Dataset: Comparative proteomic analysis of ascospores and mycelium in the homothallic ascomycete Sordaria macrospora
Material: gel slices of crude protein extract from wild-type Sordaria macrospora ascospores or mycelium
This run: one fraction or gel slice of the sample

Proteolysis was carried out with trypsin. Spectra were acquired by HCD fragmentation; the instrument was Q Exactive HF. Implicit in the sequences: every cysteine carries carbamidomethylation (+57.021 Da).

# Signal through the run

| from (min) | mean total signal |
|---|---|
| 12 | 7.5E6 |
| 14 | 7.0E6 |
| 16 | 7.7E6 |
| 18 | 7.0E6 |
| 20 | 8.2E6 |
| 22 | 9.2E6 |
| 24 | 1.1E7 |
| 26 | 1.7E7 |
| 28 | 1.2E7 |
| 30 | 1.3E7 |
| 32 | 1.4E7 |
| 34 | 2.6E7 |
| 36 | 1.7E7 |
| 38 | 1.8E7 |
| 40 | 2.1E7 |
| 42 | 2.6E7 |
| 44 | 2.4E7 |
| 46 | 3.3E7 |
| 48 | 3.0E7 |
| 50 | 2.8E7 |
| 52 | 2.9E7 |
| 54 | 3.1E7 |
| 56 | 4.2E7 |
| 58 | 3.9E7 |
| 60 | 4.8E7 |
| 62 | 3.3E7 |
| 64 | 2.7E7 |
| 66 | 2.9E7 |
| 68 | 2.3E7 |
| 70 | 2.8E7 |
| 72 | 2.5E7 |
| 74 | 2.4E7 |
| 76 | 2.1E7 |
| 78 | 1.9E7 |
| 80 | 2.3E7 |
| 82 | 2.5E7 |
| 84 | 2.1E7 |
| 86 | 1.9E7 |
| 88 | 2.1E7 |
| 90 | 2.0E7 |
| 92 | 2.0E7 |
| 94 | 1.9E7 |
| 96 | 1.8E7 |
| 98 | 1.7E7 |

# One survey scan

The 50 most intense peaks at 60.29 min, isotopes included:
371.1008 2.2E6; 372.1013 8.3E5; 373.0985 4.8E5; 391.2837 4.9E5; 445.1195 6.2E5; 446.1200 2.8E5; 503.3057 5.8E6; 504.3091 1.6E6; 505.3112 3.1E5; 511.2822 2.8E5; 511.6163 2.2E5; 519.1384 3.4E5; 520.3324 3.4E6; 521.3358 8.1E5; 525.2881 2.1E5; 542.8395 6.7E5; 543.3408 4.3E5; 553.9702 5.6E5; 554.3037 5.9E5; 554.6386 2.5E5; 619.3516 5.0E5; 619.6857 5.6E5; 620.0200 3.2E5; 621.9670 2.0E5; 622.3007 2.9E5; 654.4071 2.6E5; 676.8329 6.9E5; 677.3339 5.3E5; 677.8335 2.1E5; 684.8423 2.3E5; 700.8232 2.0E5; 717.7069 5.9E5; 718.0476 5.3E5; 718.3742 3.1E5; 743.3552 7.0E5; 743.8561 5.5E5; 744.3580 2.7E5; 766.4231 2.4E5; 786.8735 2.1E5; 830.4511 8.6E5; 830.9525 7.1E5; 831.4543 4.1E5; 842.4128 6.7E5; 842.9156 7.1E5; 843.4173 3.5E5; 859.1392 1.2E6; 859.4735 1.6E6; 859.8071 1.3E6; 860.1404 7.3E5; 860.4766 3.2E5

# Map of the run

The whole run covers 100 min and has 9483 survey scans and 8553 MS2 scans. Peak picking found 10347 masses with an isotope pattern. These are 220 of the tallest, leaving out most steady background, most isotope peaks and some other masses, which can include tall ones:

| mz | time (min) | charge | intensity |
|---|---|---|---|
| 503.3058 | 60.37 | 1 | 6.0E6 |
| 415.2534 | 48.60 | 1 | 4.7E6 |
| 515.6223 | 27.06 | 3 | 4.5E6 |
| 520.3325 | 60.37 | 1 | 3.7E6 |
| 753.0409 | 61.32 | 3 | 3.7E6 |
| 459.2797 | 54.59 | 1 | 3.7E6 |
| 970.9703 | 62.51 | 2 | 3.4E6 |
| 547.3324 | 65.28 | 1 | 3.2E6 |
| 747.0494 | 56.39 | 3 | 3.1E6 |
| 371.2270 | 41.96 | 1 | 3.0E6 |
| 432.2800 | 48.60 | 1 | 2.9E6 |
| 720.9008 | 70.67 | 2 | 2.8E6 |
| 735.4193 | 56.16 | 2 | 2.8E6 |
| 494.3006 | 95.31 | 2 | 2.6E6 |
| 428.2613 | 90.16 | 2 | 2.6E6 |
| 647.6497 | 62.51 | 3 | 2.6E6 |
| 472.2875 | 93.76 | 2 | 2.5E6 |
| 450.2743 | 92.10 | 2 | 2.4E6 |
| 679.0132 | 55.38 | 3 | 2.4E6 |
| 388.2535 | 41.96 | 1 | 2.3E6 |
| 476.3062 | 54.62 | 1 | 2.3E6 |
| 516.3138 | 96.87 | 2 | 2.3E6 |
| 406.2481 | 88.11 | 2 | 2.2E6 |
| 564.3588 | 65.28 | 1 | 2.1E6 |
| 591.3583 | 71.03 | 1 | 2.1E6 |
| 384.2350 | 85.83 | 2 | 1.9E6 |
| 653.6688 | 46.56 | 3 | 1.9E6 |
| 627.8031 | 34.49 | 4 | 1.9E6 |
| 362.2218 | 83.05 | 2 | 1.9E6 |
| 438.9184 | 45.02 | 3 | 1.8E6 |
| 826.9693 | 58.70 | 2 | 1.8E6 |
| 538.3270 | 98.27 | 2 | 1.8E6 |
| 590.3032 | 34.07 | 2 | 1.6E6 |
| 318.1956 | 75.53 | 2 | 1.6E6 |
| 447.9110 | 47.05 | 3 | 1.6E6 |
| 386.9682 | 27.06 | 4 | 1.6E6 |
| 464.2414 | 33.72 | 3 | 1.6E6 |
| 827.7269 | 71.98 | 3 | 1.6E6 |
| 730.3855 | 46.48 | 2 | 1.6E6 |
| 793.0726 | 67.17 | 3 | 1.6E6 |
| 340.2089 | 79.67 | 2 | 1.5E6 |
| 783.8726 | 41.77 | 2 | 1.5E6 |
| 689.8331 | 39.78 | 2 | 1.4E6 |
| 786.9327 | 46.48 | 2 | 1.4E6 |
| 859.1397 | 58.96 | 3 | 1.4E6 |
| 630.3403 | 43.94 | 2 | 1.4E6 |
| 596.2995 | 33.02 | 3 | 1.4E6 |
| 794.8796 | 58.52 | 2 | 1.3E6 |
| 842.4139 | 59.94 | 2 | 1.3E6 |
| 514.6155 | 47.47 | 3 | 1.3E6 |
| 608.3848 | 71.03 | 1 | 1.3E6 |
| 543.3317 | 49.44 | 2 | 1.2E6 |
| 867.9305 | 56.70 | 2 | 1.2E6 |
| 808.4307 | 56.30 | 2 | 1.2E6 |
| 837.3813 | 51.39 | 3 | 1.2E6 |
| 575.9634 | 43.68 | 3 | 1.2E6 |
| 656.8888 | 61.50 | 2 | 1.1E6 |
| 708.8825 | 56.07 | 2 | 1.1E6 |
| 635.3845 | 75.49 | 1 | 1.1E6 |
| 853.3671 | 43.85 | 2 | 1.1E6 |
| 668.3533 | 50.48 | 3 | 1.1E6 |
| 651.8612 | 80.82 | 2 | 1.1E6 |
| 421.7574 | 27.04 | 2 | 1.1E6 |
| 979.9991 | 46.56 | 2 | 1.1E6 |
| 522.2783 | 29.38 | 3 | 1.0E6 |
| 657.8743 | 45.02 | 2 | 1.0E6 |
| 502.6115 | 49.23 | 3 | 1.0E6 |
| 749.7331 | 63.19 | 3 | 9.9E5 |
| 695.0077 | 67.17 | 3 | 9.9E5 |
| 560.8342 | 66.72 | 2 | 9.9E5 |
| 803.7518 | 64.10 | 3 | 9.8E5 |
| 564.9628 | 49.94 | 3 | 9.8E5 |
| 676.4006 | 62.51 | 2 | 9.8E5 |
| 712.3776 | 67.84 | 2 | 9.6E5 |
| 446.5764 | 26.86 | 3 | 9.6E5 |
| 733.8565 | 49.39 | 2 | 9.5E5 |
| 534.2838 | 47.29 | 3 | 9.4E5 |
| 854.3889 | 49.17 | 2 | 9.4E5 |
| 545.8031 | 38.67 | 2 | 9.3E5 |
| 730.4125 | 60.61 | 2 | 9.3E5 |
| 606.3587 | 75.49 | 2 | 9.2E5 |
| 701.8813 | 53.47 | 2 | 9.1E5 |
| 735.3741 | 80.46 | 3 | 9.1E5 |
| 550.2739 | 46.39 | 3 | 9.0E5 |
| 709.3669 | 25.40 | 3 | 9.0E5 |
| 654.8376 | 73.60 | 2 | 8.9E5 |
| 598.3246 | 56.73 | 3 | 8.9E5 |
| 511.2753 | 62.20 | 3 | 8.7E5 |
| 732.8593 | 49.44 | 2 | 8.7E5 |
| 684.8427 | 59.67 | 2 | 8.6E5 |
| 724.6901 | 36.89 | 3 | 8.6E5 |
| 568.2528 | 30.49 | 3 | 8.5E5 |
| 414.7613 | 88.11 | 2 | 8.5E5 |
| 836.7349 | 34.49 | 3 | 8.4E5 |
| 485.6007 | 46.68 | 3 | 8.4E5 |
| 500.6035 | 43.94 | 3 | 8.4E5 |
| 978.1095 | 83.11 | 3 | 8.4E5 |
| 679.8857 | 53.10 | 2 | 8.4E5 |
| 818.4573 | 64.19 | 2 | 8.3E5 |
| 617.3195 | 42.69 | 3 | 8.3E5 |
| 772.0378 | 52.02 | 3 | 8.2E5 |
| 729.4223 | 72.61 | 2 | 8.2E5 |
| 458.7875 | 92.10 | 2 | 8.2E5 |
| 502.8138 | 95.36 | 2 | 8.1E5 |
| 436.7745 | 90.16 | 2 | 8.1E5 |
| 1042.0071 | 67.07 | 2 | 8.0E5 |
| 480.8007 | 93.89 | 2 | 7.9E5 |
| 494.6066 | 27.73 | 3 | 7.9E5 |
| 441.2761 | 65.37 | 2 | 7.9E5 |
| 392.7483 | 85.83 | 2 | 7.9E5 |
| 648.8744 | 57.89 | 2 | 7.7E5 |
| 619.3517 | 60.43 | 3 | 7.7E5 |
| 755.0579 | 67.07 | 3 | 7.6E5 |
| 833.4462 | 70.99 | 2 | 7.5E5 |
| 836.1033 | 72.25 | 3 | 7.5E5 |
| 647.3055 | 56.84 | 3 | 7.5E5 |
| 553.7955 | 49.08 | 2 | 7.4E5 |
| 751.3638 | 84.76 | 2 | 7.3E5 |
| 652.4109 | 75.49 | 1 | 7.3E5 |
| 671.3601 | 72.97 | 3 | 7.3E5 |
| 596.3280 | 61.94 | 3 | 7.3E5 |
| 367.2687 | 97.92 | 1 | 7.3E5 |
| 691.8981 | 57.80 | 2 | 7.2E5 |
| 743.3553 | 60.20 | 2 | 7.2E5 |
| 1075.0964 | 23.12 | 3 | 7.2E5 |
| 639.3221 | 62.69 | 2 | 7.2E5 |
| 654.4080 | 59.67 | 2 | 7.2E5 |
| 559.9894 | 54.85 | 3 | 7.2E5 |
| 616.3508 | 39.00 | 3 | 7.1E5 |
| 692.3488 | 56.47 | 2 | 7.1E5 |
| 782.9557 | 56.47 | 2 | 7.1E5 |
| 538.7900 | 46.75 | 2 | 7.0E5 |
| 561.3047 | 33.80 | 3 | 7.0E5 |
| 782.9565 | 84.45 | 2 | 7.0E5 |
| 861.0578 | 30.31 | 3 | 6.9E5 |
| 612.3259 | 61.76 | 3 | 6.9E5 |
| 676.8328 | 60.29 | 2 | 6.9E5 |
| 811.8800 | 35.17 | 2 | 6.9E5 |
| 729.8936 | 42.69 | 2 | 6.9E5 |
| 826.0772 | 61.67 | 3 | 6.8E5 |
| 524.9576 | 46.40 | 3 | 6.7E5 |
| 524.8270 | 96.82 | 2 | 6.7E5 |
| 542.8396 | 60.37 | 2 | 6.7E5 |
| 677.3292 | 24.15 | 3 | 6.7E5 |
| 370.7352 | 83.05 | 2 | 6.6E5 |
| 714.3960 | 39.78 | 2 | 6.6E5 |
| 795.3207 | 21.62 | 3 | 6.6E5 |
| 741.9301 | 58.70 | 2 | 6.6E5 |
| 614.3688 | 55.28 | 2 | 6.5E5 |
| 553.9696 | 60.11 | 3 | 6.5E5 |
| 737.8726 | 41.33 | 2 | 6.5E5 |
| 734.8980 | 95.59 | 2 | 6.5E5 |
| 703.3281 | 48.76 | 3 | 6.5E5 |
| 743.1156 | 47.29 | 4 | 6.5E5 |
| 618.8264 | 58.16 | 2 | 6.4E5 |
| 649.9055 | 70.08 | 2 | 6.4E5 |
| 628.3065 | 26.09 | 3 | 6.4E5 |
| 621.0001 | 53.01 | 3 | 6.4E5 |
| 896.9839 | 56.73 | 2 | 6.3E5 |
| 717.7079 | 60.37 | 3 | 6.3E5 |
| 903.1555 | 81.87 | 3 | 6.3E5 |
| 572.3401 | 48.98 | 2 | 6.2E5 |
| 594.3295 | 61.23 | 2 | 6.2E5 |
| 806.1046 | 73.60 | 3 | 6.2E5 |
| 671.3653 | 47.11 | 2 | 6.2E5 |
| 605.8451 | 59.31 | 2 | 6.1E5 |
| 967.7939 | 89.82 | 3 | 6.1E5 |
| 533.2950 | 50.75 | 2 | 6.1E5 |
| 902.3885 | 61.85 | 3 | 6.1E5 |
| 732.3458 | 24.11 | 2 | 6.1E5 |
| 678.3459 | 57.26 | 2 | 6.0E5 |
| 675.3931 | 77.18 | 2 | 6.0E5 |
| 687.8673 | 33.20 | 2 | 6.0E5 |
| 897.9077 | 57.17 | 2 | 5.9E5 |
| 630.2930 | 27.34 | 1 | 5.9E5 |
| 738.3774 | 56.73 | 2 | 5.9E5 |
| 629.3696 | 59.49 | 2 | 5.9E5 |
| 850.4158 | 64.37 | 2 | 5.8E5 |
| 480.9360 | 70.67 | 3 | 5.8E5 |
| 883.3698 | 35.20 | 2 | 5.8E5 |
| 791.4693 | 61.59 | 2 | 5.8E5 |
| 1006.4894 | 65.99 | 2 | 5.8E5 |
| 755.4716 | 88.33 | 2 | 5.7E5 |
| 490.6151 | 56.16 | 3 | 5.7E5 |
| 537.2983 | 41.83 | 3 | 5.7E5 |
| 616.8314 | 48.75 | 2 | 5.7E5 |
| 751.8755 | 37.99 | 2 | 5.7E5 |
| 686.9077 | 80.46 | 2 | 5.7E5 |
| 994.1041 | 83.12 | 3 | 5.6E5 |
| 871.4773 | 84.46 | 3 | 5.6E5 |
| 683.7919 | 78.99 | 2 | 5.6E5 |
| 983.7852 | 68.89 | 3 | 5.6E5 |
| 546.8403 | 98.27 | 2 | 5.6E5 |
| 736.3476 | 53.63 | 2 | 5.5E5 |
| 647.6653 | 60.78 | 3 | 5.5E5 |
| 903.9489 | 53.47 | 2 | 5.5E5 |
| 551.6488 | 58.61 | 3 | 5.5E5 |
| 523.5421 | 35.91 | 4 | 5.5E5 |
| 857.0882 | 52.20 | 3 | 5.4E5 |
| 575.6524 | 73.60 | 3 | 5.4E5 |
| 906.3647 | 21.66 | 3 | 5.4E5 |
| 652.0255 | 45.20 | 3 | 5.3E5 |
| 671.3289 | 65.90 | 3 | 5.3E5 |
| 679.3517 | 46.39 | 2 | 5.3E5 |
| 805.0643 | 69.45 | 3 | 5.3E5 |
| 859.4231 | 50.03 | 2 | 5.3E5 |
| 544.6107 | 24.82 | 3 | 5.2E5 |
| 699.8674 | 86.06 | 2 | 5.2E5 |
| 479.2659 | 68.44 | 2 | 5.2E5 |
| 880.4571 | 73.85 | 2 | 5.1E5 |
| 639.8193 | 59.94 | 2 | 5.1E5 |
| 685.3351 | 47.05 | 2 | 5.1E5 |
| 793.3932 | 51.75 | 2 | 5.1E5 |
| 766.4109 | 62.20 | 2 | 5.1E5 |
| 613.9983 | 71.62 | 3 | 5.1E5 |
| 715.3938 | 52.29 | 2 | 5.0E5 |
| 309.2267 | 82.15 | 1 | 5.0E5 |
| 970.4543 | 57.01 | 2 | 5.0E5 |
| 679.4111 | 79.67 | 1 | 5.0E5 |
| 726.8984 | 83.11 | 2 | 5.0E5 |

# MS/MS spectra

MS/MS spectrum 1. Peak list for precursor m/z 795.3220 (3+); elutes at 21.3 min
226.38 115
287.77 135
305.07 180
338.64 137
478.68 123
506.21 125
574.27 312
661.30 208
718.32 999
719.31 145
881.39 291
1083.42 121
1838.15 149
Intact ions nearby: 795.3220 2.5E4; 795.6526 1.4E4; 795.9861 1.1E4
Peak labels: 718.32 = y10 | 574.27 = y8 | 881.39 = y11 | 661.30 = y9 | 506.21 = b7 | 1083.42 = b14-H2O
Top candidate: GGGGGGYGSGGSSYGSGGGSYGSGGGGGGGR (prob. 0.60) / anything else (prob. 0.40)

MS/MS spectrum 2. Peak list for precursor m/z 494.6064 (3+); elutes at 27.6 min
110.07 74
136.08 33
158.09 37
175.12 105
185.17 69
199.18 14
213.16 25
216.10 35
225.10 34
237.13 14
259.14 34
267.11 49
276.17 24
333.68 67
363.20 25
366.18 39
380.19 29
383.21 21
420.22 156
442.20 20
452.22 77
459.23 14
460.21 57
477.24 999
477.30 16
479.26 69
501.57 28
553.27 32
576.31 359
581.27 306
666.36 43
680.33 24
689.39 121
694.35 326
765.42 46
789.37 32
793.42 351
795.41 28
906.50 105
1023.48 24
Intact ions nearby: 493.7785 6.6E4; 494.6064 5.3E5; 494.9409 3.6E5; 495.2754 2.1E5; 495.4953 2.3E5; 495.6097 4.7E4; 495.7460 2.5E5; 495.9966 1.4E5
Peak labels: 477.24 = y5 | 576.31 = y6 | 793.42 = b7 | 694.35 = b6 | 581.27 = b5 | 420.22 = y4 | 689.39 = y7 | 175.12 = y1 | 906.50 = b8 | 452.22 = b4 | 110.07 = immonium H | 479.26 = int VHEI | 185.17 = int IV-CO | 460.21 = y5-NH3 | 267.11 = int HE | 765.42 = a7 | 666.36 = a6 | 366.18 = int VHE | 158.09 = y1-NH3 | 216.10 = b2 | 259.14 = y2-NH3 | 553.27 = a5 | 380.19 = int HEI | 363.20 = y3 | 213.16 = int IV | 276.17 = y2 | 237.13 = int VH | 459.23 = y5-H2O
Top candidate: SQVHEIVLVGGSTR (prob. 0.99)

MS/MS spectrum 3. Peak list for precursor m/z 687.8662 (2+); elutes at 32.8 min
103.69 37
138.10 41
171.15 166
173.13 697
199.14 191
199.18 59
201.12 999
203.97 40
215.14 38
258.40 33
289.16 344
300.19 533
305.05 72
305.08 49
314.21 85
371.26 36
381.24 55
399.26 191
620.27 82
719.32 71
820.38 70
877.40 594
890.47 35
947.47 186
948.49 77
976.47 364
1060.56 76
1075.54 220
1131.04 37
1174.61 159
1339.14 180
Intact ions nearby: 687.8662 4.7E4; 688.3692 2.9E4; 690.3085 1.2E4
Peak labels: 201.12 = b2 | 173.13 = a2 | 877.40 = y8 | 300.19 = b3 | 976.47 = y9 | 289.16 = y2 | 1075.54 = y10 | 199.14 = int VV | 399.26 = b4 | 171.15 = int VV-CO | 1174.61 = y11 | 620.27 = y5 | 719.32 = y6 | 820.38 = y7 | 381.24 = b4-H2O | 371.26 = a4
Top candidate: TVVVVGTVTDDNR (prob. 0.99)

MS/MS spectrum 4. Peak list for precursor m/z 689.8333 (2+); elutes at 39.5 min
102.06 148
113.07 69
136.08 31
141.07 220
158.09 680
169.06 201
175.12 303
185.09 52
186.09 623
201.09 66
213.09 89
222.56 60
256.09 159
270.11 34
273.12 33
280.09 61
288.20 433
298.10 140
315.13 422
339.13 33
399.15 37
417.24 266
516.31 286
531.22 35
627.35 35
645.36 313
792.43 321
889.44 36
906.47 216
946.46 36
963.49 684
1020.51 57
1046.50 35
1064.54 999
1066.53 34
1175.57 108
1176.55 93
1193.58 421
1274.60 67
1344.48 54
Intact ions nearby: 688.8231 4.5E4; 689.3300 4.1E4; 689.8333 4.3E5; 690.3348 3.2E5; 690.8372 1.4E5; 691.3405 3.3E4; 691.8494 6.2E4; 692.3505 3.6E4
Peak labels: 1064.54 = y9 | 963.49 = y8 | 158.09 = a2 | 186.09 = b2 | 288.20 = y2 | 315.13 = b3 | 1193.58 = y10 | 792.43 = y6 | 645.36 = y5 | 175.12 = y1 | 516.31 = y4 | 417.24 = y3 | 906.47 = y7 | 169.06 = b2-NH3 | 102.06 = immonium E | 298.10 = b3-NH3 | 1175.57 = y10-H2O | 1176.55 = y10-NH3 | 201.09 = int AE | 399.15 = b4-NH3 | 889.44 = y7-NH3 | 946.46 = y8-NH3 | 627.35 = y5-H2O | 273.12 = int TGN
Top candidate: NAETGNFEVEIR (prob. 0.99)

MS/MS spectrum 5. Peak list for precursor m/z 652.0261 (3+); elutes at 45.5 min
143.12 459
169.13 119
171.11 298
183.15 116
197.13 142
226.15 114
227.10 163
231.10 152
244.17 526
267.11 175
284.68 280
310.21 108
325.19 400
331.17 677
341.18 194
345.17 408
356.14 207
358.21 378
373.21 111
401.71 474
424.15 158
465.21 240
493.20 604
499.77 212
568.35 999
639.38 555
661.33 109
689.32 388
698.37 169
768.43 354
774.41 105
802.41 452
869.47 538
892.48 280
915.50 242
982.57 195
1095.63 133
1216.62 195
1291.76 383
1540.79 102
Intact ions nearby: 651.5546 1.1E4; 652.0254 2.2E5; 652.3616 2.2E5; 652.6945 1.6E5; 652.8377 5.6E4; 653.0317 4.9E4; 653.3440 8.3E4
Peak labels: 568.35 = y5 | 493.20 = int PEEH | 639.38 = y6 | 869.47 = y8 | 244.17 = y2 | 143.12 = a2 | 325.19 = int PIN | 689.32 = int PEEHPV | 1291.76 = y12 | 358.21 = y3 | 768.43 = y7 | 171.11 = b2 | 284.68 = y5^2 | 892.48 = y16^2 | 356.14 = int PEE | 982.57 = y9 | 341.18 = y3-NH3 | 267.11 = int EH | 227.10 = int PE | 231.10 = int TE | 197.13 = int PV | 1095.63 = y10 | 169.13 = int PV-CO | 226.15 = y2-H2O | 310.21 = int PVL
Top candidate: VAPEEHPVLLTEAPINPK (prob. 0.99)

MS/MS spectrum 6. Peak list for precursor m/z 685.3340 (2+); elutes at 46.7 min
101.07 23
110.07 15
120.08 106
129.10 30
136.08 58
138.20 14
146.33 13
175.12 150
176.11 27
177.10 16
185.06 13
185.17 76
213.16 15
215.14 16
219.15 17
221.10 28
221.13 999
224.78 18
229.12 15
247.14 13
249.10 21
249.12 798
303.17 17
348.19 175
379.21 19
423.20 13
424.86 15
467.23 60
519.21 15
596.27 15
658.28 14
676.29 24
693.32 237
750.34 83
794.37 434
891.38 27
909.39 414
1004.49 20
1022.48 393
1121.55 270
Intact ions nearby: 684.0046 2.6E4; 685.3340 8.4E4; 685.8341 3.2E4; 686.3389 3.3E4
Peak labels: 221.13 = a2 | 249.12 = b2 | 794.37 = y6 | 909.39 = y7 | 1022.48 = y8 | 1121.55 = y9 | 693.32 = y5 | 348.19 = b3 | 175.12 = y1 | 120.08 = immonium F | 185.17 = int VI-CO | 467.23 = y3 | 136.08 = immonium Y | 891.38 = y7-H2O | 676.29 = y5-NH3 | 219.15 = int FV-CO | 596.27 = y4 | 229.12 = int ID | 519.21 = int PEYE | 213.16 = int VI | 247.14 = int FV
Top candidate: TFVIDTPEYER (prob. 0.99)

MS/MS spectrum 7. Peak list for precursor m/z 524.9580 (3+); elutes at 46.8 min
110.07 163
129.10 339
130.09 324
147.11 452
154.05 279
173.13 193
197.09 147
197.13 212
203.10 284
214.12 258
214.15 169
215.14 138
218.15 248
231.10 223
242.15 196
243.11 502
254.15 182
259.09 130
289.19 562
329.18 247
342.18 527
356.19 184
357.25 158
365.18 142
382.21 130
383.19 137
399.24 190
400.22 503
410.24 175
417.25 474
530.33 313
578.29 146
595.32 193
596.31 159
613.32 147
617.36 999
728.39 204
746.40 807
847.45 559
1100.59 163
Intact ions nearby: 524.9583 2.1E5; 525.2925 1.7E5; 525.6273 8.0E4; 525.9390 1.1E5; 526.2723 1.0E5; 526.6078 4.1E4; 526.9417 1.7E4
Peak labels: 617.36 = y6 | 746.40 = y7 | 289.19 = y3 | 847.45 = y8 | 342.18 = b3 | 400.22 = y4-NH3 | 243.11 = int NQ | 417.25 = y4 | 147.11 = y1 | 129.10 = y1-H2O | 130.09 = y1-NH3 | 530.33 = y5 | 203.10 = int TE-CO | 214.12 = b2 | 218.15 = y2 | 329.18 = int SIQ | 231.10 = int TE | 197.13 = int TL-H2O | 728.39 = y7-H2O | 242.15 = int QI | 595.32 = b6-H2O | 399.24 = y4-H2O | 356.19 = int NQI | 214.15 = int QI-CO | 1100.59 = y11-H2O | 596.31 = b6-NH3 | 197.09 = b2-NH3 | 613.32 = b6 | 215.14 = int TL
Top candidate: VNQIGTLTESIQAAK (prob. 0.99)

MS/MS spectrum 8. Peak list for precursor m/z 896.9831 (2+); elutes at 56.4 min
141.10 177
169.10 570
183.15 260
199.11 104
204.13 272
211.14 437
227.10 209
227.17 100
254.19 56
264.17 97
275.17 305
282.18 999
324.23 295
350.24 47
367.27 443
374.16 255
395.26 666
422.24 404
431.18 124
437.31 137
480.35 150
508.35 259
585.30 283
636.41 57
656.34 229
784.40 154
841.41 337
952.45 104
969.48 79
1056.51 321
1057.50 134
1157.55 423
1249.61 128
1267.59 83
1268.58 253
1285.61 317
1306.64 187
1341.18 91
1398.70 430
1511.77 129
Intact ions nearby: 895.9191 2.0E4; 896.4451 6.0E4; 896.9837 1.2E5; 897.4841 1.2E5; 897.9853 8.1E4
Peak labels: 282.18 = b3 | 395.26 = b4 | 169.10 = b2 | 367.27 = a4 | 211.14 = int PI | 1398.70 = y14 | 1157.55 = y12 | 422.24 = y4 | 841.41 = y9 | 1056.51 = y11 | 1285.61 = y13 | 275.17 = y3 | 324.23 = int PII | 585.30 = y5 | 204.13 = y2 | 183.15 = int PI-CO | 508.35 = b5 | 1268.58 = y13-NH3 | 656.34 = y6 | 141.10 = a2 | 784.40 = y8 | 480.35 = a5 | 437.31 = int PIIL | 952.45 = y10-NH3 | 227.17 = int II | 264.17 = b3-H2O | 1267.59 = y13-H2O | 969.48 = y10 | 636.41 = b6 | 254.19 = a3
Top candidate: APIILQTSQGGAAYFAGK (prob. 0.99)

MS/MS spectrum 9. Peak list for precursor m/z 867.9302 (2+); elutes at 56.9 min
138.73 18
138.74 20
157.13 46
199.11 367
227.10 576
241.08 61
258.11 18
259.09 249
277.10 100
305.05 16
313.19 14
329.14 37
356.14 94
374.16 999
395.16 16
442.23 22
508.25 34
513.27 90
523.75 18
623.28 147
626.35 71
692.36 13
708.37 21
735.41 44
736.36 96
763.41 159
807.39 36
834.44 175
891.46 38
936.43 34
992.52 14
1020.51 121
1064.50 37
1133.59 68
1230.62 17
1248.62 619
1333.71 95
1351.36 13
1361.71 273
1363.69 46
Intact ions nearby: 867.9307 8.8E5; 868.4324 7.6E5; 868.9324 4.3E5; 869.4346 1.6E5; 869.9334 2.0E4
Peak labels: 374.16 = y3 | 1248.62 = b12 | 227.10 = int PE | 199.11 = int PE-CO | 1361.71 = b13 | 259.09 = y2-H2O | 834.44 = b8 | 763.41 = b7 | 1020.51 = b10 | 277.10 = y2 | 1333.71 = a13 | 356.14 = y3-H2O | 513.27 = b5 | 626.35 = b6 | 1133.59 = b11 | 157.13 = a2 | 735.41 = a7 | 891.46 = b9 | 329.14 = int QEA | 442.23 = b4 | 258.11 = int QE | 395.16 = int HAGE | 313.19 = b3
Top candidate: AIQEAIHAGEIDIPEE (prob. 0.99)

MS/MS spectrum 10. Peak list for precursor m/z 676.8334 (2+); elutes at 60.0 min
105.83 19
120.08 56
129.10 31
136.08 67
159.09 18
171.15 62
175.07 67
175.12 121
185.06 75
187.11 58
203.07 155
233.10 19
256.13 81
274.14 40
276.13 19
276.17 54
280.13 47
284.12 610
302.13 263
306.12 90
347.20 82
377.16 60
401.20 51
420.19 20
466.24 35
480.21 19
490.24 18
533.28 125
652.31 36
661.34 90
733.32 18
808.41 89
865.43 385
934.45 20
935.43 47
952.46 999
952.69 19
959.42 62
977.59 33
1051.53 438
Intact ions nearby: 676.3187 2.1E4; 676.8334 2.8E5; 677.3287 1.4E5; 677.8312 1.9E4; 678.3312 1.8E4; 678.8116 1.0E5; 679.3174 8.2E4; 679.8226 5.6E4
Peak labels: 952.46 = y8 | 284.12 = b3-H2O | 1051.53 = y9 | 865.43 = y7 | 302.13 = b3 | 203.07 = b2 | 533.28 = y4 | 175.12 = y1 | 661.34 = y5 | 808.41 = y6 | 347.20 = y3 | 185.06 = b2-H2O | 175.07 = a2 | 187.11 = int SV | 120.08 = immonium F | 276.17 = y2 | 401.20 = b4 | 935.43 = y8-NH3 | 274.14 = a3 | 420.19 = int SGFQ | 934.45 = y8-H2O | 276.13 = int FQ | 159.09 = immonium W
Top candidate: DSVVSGFQWATR (prob. 0.99)

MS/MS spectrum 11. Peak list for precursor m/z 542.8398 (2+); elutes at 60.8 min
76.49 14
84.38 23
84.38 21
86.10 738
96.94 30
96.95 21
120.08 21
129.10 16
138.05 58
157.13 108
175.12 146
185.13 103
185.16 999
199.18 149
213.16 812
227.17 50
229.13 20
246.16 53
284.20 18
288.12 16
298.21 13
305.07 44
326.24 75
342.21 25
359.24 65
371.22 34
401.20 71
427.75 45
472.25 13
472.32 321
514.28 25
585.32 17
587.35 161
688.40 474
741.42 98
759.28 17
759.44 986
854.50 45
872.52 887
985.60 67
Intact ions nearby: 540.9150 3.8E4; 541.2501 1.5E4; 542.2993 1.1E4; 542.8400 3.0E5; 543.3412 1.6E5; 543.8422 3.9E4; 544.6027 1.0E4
Peak labels: 185.16 = a2 | 759.44 = y7 | 872.52 = y8 | 213.16 = b2 | 86.10 = immonium L/I | 688.40 = y6 | 472.32 = y4 | 587.35 = y5 | 199.18 = int LI-CO | 175.12 = y1 | 157.13 = int IA-CO | 185.13 = int IA | 741.42 = y7-H2O | 326.24 = b3 | 401.20 = int IATD | 985.60 = y9 | 359.24 = y3 | 246.16 = y2 | 227.17 = int LI | 427.75 = y8-H2O^2 | 371.22 = y7-H2O^2 | 229.13 = y2-NH3 | 288.12 = int ATD | 298.21 = int LIA
Top candidate: VLIATDLLAR (prob. 0.99)

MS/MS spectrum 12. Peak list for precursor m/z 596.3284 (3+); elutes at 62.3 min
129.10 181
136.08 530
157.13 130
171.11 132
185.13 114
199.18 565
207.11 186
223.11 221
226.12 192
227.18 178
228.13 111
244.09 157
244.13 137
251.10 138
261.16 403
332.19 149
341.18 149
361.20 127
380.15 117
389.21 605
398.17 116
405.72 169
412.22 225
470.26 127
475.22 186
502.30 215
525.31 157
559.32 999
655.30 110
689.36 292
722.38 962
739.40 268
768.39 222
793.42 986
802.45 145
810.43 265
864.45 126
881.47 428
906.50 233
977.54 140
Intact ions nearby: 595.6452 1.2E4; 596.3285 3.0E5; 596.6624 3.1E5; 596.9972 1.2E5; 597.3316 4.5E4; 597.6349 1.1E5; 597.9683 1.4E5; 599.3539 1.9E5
Peak labels: 559.32 = y6 | 793.42 = y8 | 722.38 = y7 | 389.21 = y4 | 199.18 = a2 | 136.08 = immonium Y | 881.47 = b9 | 261.16 = y2 | 739.40 = b7 | 810.43 = b8 | 906.50 = y9 | 412.22 = int PTAAA | 502.30 = y5 | 129.10 = y1-H2O | 227.18 = b2 | 525.31 = int PTAAAI | 244.09 = int NE | 332.19 = y3 | 341.18 = int PTAA | 977.54 = y10 | 244.13 = y2-NH3 | 171.11 = int GL | 157.13 = int AI-CO | 470.26 = b4 | 864.45 = b9-NH3 | 185.13 = int AI | 228.13 = int IN
Top candidate: IINEPTAAAIAYGLGANK (prob. 0.99)

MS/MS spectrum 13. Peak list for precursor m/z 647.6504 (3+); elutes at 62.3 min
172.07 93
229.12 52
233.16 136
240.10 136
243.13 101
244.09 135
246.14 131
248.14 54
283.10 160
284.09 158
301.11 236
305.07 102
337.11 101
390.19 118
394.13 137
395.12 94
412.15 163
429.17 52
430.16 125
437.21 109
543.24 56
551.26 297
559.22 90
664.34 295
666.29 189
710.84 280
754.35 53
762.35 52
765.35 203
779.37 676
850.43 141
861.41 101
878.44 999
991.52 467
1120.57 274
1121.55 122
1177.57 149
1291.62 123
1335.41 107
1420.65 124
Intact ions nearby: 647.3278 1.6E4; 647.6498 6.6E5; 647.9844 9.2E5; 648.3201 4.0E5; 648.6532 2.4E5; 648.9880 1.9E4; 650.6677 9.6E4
Peak labels: 878.44 = b7 | 1177.57 = y11 | 244.09 = y3-NH3 | 861.41 = b7-NH3 | 754.35 = b13-NH3^2
Top candidate: DTIMFRNQGAQVYRNGA (prob. 0.55) / anything else (prob. 0.45)

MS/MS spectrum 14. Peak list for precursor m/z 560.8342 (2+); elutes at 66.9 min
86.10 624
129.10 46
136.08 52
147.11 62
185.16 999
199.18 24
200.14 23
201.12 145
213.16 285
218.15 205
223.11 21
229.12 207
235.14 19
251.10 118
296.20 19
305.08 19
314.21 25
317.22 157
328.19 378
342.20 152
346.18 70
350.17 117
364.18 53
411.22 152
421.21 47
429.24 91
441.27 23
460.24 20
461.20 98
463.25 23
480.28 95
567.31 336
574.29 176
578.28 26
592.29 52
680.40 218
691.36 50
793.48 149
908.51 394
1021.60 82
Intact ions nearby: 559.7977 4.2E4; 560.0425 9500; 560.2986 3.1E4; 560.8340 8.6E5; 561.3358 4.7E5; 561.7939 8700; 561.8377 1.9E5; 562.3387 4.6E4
Peak labels: 185.16 = a2 | 86.10 = immonium L/I | 908.51 = y8 | 328.19 = b3 | 567.31 = y5 | 213.16 = b2 | 680.40 = y6 | 229.12 = int LD | 218.15 = y2 | 317.22 = y3 | 342.20 = int LDL | 793.48 = y7 | 201.12 = y2-NH3 | 251.10 = int SY | 350.17 = int SYV | 480.28 = y4 | 429.24 = int DLIS | 346.18 = int ISY-H2O | 147.11 = y1 | 364.18 = int ISY | 136.08 = immonium Y | 421.21 = int SYVA | 129.10 = y1-H2O | 314.21 = int LIS | 200.14 = y2-H2O | 463.25 = y4-NH3 | 441.27 = b4 | 223.11 = int SY-CO | 296.20 = int LIS-H2O
Top candidate: VLDLISYVAK (prob. 0.99)

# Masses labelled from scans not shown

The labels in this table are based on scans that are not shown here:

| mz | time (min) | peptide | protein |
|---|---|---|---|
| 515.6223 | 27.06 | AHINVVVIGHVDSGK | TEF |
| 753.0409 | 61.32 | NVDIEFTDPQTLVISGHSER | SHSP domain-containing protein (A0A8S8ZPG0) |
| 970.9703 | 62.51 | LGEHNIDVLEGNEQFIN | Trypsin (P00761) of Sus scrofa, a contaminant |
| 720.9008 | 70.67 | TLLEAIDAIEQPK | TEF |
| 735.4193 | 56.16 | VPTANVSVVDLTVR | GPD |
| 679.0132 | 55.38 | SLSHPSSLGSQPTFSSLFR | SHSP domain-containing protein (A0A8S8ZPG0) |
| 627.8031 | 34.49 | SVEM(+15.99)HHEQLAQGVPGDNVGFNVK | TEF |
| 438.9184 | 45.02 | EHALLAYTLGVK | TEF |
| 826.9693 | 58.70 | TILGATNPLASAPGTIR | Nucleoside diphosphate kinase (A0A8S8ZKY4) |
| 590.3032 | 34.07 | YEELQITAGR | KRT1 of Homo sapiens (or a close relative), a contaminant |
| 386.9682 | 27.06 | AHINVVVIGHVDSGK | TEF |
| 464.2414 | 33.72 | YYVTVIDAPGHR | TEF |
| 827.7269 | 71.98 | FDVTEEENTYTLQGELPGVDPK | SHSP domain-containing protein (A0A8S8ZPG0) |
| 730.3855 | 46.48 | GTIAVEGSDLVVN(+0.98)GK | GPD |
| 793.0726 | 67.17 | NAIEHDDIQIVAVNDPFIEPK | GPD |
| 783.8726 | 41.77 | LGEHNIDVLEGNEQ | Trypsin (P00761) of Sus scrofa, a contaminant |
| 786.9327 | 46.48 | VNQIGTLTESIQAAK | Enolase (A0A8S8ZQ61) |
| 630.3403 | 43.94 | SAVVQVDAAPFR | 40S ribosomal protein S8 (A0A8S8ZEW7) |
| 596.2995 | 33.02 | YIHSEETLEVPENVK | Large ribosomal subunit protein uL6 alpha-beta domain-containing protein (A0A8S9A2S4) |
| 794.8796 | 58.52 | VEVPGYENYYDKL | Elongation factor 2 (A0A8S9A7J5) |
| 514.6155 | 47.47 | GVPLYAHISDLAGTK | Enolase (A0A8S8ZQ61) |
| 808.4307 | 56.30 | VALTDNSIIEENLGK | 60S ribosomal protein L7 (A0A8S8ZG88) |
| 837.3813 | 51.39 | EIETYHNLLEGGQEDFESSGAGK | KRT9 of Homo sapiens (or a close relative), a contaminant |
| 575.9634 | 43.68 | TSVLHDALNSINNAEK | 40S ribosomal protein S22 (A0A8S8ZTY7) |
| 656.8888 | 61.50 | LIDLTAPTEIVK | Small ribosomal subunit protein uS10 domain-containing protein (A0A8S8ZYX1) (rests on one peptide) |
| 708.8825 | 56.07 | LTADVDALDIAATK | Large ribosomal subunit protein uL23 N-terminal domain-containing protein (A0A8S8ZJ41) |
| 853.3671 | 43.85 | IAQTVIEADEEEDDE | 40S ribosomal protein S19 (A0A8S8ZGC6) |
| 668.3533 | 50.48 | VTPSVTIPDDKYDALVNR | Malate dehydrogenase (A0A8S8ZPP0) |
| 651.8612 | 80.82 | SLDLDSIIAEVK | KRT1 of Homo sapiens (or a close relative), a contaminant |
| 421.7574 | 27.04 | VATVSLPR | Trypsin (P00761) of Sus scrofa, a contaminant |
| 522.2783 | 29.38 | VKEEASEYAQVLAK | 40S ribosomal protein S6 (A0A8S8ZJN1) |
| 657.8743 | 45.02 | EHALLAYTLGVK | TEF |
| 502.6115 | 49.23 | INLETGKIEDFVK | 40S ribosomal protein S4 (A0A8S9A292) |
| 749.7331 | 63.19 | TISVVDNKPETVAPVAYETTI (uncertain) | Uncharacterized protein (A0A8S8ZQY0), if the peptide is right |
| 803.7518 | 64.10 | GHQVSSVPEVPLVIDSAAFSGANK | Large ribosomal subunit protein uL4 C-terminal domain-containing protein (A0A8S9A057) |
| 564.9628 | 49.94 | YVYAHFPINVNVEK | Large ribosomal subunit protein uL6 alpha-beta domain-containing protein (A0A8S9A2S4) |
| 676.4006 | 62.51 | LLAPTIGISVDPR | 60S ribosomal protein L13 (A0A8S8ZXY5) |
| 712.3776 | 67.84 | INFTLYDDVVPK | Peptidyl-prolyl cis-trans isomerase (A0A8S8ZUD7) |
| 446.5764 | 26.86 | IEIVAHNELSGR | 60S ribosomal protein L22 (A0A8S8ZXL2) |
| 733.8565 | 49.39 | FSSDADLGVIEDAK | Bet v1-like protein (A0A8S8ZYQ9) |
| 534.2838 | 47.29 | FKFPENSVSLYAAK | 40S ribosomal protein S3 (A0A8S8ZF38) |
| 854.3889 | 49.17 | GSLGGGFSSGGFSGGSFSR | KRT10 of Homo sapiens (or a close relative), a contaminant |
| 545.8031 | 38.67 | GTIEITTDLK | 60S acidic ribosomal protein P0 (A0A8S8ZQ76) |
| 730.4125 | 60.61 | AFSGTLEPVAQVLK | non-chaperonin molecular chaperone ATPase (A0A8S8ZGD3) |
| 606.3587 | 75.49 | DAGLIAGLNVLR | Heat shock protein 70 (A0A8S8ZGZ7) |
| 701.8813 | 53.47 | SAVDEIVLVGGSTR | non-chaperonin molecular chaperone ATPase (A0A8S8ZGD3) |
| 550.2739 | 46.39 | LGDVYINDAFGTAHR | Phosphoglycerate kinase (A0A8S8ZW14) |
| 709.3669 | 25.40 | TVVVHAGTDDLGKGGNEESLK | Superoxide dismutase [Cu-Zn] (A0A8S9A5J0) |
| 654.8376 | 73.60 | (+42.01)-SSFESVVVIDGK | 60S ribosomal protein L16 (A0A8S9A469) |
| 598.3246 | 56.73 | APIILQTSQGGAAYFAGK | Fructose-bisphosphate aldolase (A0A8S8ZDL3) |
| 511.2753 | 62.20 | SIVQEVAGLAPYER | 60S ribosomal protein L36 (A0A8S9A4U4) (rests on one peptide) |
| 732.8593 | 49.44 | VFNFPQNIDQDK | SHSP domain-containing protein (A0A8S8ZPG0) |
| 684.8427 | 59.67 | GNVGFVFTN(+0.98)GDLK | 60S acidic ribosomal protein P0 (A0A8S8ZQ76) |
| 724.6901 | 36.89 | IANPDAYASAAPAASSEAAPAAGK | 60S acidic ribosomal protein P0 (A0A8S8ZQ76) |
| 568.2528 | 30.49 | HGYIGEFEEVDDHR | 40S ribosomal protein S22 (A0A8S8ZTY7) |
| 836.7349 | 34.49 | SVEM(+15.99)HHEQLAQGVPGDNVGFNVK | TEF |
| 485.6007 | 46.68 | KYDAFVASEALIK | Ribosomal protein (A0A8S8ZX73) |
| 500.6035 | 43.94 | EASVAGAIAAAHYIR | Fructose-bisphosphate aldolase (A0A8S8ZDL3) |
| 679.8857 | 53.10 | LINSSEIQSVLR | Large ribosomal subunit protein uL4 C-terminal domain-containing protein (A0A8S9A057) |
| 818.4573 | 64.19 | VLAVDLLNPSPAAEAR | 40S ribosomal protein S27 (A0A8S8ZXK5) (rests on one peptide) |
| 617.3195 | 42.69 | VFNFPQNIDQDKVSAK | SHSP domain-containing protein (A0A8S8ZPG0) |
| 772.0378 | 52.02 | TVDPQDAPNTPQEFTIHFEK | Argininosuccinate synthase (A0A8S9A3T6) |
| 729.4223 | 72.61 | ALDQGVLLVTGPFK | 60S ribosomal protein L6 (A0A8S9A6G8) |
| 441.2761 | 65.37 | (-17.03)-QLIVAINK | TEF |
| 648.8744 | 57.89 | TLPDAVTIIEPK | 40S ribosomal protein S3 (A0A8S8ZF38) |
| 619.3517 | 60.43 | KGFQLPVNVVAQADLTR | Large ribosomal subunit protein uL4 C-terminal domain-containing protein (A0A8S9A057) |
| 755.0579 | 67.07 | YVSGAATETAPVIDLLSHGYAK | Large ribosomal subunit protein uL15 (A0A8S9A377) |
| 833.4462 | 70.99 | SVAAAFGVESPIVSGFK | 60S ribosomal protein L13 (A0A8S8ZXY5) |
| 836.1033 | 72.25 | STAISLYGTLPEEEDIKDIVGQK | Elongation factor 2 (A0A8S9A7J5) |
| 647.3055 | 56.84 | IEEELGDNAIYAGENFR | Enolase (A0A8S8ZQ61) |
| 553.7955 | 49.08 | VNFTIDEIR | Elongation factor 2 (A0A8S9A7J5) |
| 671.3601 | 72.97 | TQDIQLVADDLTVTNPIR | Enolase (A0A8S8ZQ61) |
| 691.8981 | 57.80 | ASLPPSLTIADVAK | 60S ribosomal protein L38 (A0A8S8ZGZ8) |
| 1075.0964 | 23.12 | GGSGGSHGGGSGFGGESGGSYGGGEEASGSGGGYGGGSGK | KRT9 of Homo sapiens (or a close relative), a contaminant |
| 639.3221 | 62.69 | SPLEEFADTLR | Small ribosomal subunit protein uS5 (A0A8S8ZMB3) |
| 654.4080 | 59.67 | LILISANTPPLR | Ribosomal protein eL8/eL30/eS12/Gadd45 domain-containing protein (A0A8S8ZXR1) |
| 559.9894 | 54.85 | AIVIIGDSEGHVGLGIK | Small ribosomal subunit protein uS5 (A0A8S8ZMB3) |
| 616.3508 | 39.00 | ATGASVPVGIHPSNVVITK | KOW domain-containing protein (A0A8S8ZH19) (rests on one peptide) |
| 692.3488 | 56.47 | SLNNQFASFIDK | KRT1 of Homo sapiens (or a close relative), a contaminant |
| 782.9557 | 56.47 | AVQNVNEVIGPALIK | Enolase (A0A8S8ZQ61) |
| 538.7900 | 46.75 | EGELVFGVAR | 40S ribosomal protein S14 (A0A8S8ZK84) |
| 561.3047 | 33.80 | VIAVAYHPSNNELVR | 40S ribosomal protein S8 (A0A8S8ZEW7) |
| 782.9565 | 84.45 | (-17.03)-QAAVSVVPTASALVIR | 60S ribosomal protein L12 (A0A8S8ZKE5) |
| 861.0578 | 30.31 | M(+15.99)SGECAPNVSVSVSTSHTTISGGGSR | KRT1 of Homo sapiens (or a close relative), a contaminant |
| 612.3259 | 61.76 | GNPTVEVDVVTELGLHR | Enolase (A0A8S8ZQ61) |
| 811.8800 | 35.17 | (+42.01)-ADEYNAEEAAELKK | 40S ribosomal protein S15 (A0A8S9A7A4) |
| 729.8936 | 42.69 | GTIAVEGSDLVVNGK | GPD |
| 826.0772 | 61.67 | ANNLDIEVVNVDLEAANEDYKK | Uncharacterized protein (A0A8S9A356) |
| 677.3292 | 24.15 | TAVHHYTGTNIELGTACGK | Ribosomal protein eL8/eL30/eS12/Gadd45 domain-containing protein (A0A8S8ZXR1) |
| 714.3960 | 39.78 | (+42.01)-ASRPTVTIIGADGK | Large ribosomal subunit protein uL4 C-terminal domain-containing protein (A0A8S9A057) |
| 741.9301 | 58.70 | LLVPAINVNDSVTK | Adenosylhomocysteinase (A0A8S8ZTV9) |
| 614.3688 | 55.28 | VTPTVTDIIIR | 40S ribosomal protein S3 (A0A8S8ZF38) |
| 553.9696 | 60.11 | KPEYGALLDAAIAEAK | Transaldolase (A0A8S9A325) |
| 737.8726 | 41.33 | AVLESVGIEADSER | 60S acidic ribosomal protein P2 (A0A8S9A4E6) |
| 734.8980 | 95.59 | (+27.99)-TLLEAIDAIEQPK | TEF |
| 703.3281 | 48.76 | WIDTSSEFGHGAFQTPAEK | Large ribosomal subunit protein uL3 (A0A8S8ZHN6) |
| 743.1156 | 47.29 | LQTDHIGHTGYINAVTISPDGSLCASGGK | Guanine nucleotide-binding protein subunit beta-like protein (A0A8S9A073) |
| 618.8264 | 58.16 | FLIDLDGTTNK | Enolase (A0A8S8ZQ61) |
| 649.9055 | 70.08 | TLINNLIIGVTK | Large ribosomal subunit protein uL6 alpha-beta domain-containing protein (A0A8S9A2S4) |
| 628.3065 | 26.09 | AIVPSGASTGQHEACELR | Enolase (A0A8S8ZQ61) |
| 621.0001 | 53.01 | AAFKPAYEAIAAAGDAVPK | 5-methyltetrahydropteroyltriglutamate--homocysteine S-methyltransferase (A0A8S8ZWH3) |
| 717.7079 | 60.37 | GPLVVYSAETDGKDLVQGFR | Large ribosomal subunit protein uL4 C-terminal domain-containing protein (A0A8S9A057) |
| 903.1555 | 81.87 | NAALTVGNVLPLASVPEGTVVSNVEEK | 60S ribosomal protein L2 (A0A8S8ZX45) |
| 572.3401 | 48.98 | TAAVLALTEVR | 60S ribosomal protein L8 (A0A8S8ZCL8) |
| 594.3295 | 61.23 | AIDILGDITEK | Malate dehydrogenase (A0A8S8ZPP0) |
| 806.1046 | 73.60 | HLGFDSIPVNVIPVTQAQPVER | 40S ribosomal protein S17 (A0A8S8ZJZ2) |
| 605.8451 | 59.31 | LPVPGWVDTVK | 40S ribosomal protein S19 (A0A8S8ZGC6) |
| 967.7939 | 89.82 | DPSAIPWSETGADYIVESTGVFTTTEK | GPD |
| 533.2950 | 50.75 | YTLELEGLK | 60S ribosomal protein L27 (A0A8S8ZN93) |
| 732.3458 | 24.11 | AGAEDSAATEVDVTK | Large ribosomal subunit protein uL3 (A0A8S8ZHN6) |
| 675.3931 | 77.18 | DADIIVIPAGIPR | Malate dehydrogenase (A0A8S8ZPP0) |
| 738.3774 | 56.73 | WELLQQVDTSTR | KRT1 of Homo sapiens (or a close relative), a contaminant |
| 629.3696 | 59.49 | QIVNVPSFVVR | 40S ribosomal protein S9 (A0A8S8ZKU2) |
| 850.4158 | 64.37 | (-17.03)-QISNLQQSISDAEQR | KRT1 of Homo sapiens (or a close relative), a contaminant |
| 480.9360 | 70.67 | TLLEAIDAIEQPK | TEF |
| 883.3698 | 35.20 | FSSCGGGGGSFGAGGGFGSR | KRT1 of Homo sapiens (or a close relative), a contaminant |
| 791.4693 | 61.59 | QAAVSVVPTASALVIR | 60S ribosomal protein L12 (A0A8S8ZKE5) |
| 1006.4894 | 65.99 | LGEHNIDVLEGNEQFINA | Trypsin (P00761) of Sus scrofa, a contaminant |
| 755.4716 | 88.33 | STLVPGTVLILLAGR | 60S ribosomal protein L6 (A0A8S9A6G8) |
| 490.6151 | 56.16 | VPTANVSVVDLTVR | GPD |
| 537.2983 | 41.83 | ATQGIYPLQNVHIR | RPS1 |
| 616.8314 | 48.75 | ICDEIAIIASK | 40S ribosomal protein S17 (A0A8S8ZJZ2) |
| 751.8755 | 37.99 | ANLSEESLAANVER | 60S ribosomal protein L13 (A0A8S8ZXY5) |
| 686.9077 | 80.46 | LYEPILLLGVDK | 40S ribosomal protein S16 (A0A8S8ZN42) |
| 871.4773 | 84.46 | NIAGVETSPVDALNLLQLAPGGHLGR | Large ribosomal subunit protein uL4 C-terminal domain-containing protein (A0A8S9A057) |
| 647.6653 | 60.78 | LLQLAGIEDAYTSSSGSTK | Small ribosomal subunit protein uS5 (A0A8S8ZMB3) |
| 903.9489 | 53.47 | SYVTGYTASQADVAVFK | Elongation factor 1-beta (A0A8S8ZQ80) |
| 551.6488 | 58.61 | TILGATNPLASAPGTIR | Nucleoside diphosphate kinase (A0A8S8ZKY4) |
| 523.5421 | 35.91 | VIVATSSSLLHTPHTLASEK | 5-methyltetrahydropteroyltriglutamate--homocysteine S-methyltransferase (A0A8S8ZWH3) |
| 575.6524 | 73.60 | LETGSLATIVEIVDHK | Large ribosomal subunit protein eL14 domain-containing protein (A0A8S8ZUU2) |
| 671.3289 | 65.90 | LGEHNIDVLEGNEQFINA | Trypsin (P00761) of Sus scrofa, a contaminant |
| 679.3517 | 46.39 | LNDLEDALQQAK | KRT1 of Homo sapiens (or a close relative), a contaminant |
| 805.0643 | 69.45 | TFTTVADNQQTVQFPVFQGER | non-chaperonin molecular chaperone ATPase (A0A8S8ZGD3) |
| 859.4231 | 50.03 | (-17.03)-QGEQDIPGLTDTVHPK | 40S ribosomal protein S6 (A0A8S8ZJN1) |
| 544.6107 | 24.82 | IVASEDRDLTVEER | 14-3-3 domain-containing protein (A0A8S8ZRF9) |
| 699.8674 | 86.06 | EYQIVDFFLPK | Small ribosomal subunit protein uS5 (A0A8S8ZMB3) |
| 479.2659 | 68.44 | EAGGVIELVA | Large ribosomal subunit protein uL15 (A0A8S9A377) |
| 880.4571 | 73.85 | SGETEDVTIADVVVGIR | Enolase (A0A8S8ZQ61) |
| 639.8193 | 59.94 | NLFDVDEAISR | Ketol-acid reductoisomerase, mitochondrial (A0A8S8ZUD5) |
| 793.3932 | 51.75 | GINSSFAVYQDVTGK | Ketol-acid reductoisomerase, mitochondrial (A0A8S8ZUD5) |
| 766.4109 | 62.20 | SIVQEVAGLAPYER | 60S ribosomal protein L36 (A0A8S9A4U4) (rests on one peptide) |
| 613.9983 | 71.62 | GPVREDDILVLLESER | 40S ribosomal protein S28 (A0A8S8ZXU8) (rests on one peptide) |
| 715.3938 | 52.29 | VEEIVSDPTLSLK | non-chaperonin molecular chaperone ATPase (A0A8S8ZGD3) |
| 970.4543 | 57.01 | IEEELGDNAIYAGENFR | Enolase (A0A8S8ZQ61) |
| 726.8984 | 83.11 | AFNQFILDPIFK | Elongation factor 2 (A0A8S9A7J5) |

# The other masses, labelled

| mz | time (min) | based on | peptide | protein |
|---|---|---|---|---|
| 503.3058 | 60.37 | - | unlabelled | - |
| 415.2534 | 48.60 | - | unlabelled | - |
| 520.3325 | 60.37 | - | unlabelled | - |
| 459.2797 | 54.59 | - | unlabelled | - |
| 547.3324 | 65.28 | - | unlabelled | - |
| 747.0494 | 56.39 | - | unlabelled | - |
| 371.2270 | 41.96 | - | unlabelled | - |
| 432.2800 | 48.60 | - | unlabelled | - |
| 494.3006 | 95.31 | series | probably a PEG-type polymer or detergent, in a series 44.026 Da apart in neutral mass | - |
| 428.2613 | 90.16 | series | probably a PEG-type polymer or detergent, in a series 44.026 Da apart in neutral mass | - |
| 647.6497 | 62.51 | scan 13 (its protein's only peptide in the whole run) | DTIMFRNQGAQVYRNGA (uncertain) | DNA replication licensing factor MCM5 (A0A8S8ZY94), if the peptide is right (rests on one peptide) |
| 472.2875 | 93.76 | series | probably a PEG-type polymer or detergent, in a series 44.026 Da apart in neutral mass | - |
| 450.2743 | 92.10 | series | probably a PEG-type polymer or detergent, in a series 44.026 Da apart in neutral mass | - |
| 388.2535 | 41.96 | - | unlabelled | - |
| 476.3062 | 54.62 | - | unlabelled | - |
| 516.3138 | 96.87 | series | probably a PEG-type polymer or detergent, in a series 44.026 Da apart in neutral mass | - |
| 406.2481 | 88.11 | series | probably a PEG-type polymer or detergent, in a series 44.026 Da apart in neutral mass | - |
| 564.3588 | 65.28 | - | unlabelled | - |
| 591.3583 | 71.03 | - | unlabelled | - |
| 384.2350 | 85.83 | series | probably a PEG-type polymer or detergent, in a series 44.026 Da apart in neutral mass | - |
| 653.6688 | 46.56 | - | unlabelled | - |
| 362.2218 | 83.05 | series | probably a PEG-type polymer or detergent, in a series 44.026 Da apart in neutral mass | - |
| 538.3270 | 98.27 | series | probably a PEG-type polymer or detergent, in a series 44.026 Da apart in neutral mass | - |
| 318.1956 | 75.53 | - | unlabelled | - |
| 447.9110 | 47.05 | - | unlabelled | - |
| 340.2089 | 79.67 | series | probably a PEG-type polymer or detergent, in a series 44.026 Da apart in neutral mass | - |
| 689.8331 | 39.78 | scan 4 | NAETGNFEVEIR | Large ribosomal subunit protein uL6 alpha-beta domain-containing protein (A0A8S9A2S4) |
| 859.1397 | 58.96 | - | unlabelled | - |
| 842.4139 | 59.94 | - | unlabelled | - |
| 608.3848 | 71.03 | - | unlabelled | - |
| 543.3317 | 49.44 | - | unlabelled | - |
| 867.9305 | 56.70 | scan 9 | AIQEAIHAGEIDIPEE | 60S ribosomal protein L12 (A0A8S8ZKE5) |
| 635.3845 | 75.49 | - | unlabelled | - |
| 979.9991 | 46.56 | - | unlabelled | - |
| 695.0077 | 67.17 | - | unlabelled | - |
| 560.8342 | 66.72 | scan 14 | VLDLISYVAK | GPD |
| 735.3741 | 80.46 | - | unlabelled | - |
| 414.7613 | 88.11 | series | probably a PEG-type polymer or detergent, in a series 44.026 Da apart in neutral mass | - |
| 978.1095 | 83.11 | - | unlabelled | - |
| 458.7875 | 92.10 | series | probably a PEG-type polymer or detergent, in a series 44.026 Da apart in neutral mass | - |
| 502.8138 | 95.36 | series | probably a PEG-type polymer or detergent, in a series 44.026 Da apart in neutral mass | - |
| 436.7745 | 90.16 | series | probably a PEG-type polymer or detergent, in a series 44.026 Da apart in neutral mass | - |
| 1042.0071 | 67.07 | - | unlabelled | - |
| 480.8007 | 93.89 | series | probably a PEG-type polymer or detergent, in a series 44.026 Da apart in neutral mass | - |
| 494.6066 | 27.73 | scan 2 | SQVHEIVLVGGSTR | Heat shock protein 70 (A0A8S8ZGZ7) |
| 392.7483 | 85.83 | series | probably a PEG-type polymer or detergent, in a series 44.026 Da apart in neutral mass | - |
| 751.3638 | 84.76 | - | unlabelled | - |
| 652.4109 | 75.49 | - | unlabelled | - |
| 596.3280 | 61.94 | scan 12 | IINEPTAAAIAYGLGANK | non-chaperonin molecular chaperone ATPase (A0A8S8ZGD3) |
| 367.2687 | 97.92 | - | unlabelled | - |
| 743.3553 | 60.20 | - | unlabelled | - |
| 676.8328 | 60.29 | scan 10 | DSVVSGFQWATR | Elongation factor 2 (A0A8S9A7J5) |
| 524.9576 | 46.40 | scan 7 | VNQIGTLTESIQAAK | Enolase (A0A8S8ZQ61) |
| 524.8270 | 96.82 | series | probably a PEG-type polymer or detergent, in a series 44.026 Da apart in neutral mass | - |
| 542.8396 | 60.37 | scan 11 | VLIATDLLAR | ATP-dependent RNA helicase eIF4A (A0A8S8ZRD4) |
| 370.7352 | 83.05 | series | probably a PEG-type polymer or detergent, in a series 44.026 Da apart in neutral mass | - |
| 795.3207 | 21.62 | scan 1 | GGGGGGYGSGGSSYGSGGGSYGSGGGGGGGR (uncertain) | KRT1 of Homo sapiens (or a close relative), a contaminant, if the peptide is right |
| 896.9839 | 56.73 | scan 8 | APIILQTSQGGAAYFAGK | Fructose-bisphosphate aldolase (A0A8S8ZDL3) |
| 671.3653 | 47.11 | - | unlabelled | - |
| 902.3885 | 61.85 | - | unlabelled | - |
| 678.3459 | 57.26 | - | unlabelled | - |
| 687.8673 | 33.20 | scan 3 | TVVVVGTVTDDNR | Large ribosomal subunit protein uL15/eL18 domain-containing protein (A0A8S8ZWQ9) |
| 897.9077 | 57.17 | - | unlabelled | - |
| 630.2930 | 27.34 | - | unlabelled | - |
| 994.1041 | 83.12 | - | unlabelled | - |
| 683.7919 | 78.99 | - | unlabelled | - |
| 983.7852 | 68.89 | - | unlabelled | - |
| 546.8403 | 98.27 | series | probably a PEG-type polymer or detergent, in a series 44.026 Da apart in neutral mass | - |
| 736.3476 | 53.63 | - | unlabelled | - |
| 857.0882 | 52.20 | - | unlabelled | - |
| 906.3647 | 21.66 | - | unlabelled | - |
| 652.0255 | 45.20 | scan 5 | VAPEEHPVLLTEAPINPK | Actin (A0A8S8ZT67) |
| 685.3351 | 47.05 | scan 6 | TFVIDTPEYER | 60S acidic ribosomal protein P0 (A0A8S8ZQ76) |
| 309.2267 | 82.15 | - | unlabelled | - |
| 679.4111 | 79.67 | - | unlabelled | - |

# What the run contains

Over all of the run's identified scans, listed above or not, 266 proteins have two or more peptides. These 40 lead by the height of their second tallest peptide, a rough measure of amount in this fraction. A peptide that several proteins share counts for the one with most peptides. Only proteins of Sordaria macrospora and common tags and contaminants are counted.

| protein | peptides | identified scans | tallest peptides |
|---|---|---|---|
| Elongation factor 1-alpha (TEF, Q09069) | 11 | 69 | 4.5E6 2.8E6 1.9E6 |
| SHSP domain-containing protein (SMACR_09240, A0A8S8ZPG0) | 9 | 22 | 3.7E6 2.4E6 1.6E6 |
| Glyceraldehyde-3-phosphate dehydrogenase (GPD, Q8WZN0) | 14 | 35 | 2.8E6 1.6E6 1.6E6 |
| Trypsin (P00761, Sus scrofa), a common contaminant | 6 | 14 | 3.4E6 1.5E6 1.1E6 |
| Large ribosomal subunit protein uL6 alpha-beta domain-containing protein (SMACR_04274, A0A8S9A2S4) | 11 | 27 | 1.4E6 1.4E6 9.8E5 |
| Enolase (SMACR_00379, A0A8S8ZQ61) | 18 | 58 | 1.4E6 1.3E6 7.5E5 |
| Keratin, type II cytoskeletal 1 (KRT1, P04264, Homo sapiens), a common contaminant | 23 | 49 | 1.6E6 1.1E6 7.1E5 |
| Elongation factor 2 (SMACR_00852, A0A8S9A7J5) | 21 | 47 | 1.3E6 1.0E6 7.5E5 |
| Heat shock protein 70 (SMACR_08900, A0A8S8ZGZ7) | 21 | 49 | 9.7E5 9.4E5 9.2E5 |
| 40S ribosomal protein S3 (SMACR_01921, A0A8S8ZF38) | 8 | 17 | 1.4E6 9.4E5 7.7E5 |
| non-chaperonin molecular chaperone ATPase (SMACR_04972, A0A8S8ZGD3) | 12 | 27 | 9.3E5 9.1E5 7.3E5 |
| 60S acidic ribosomal protein P0 (SMACR_00356, A0A8S8ZQ76) | 6 | 16 | 9.3E5 8.6E5 8.6E5 |
| 40S ribosomal protein S22 (SMACR_02193, A0A8S8ZTY7) | 3 | 9 | 1.2E6 8.5E5 7.9E4 |
| Large ribosomal subunit protein uL4 C-terminal domain-containing protein (SMACR_02606, A0A8S9A057) | 11 | 35 | 9.8E5 8.4E5 7.7E5 |
| Fructose-bisphosphate aldolase (SMACR_08213, A0A8S8ZDL3) | 10 | 25 | 8.9E5 8.4E5 4.2E5 |
| 60S ribosomal protein L13 (SMACR_12601, A0A8S8ZXY5) | 6 | 16 | 9.8E5 7.5E5 5.7E5 |
| Keratin, type I cytoskeletal 9 (KRT9, P35527, Homo sapiens), a common contaminant | 14 | 23 | 1.2E6 7.2E5 4.5E5 |
| Small ribosomal subunit protein uS5 (SMACR_07419, A0A8S8ZMB3) | 7 | 17 | 7.2E5 7.2E5 5.5E5 |
| 60S ribosomal protein L12 (SMACR_04007, A0A8S8ZKE5) | 5 | 16 | 1.2E6 7.0E5 4.6E5 |
| 40S ribosomal protein S8 (SMACR_06264, A0A8S8ZEW7) | 8 | 14 | 1.4E6 7.0E5 3.8E5 |
| Ribosomal protein eL8/eL30/eS12/Gadd45 domain-containing protein (SMACR_05515, A0A8S8ZXR1) | 3 | 7 | 7.2E5 6.7E5 2.7E5 |
| 60S acidic ribosomal protein P2 (SMACR_00256, A0A8S9A4E6) | 4 | 8 | 9.9E5 6.5E5 1.4E5 |
| Malate dehydrogenase (SMACR_07106, A0A8S8ZPP0) | 13 | 32 | 1.1E6 6.2E5 6.0E5 |
| Phosphoglycerate kinase (SMACR_03048, A0A8S8ZW14) | 16 | 28 | 9.0E5 6.1E5 4.5E5 |
| Large ribosomal subunit protein uL3 (SMACR_04198, A0A8S8ZHN6) | 6 | 12 | 6.5E5 6.1E5 5.0E5 |
| 40S ribosomal protein S19 (SMACR_02105, A0A8S8ZGC6) | 4 | 9 | 1.1E6 6.1E5 3.6E5 |
| 40S ribosomal protein S17 (SMACR_07374, A0A8S8ZJZ2) | 5 | 11 | 6.2E5 5.7E5 3.5E5 |
| 60S ribosomal protein L6 (SMACR_04364, A0A8S9A6G8) | 4 | 11 | 8.2E5 5.7E5 2.7E5 |
| 5-methyltetrahydropteroyltriglutamate--homocysteine S-methyltransferase (SMACR_05345, A0A8S8ZWH3) | 19 | 34 | 6.4E5 5.5E5 4.8E5 |
| 40S ribosomal protein S6 (SMACR_06262, A0A8S8ZJN1) | 4 | 8 | 1.0E6 5.3E5 1.7E5 |
| Large ribosomal subunit protein uL15 (SMACR_02651, A0A8S9A377) | 7 | 13 | 7.6E5 5.2E5 1.8E5 |
| Ketol-acid reductoisomerase, mitochondrial (SMACR_03111, A0A8S8ZUD5) | 10 | 20 | 5.1E5 5.1E5 3.6E5 |
| Keratin, type I cytoskeletal 10 (KRT10, P13645, Homo sapiens), a common contaminant | 13 | 26 | 9.4E5 4.7E5 3.7E5 |
| ATP-dependent RNA helicase eIF4A (SMACR_00367, A0A8S8ZRD4) | 11 | 18 | 6.7E5 4.6E5 4.1E5 |
| Small ribosomal subunit protein uS2 (RPS0, A0A8S8ZKC6) | 6 | 10 | 8.6E5 4.6E5 2.1E5 |
| Ribosomal protein L5 homologue (smu4331, Q2WEJ8) | 2 | 6 | 4.9E5 4.6E5 |
| 60S ribosomal protein L7 (SMACR_02108, A0A8S8ZG88) | 7 | 24 | 1.2E6 4.4E5 4.2E5 |
| 40S ribosomal protein S15 (SMACR_00248, A0A8S9A7A4) | 4 | 11 | 6.9E5 4.4E5 1.5E5 |
| Guanine nucleotide-binding protein subunit beta-like protein (SMACR_07639, A0A8S9A073) | 10 | 20 | 6.5E5 4.3E5 3.2E5 |
| Inorganic pyrophosphatase (SMACR_00229, A0A8S9A903) | 9 | 12 | 4.5E5 4.3E5 3.4E5 |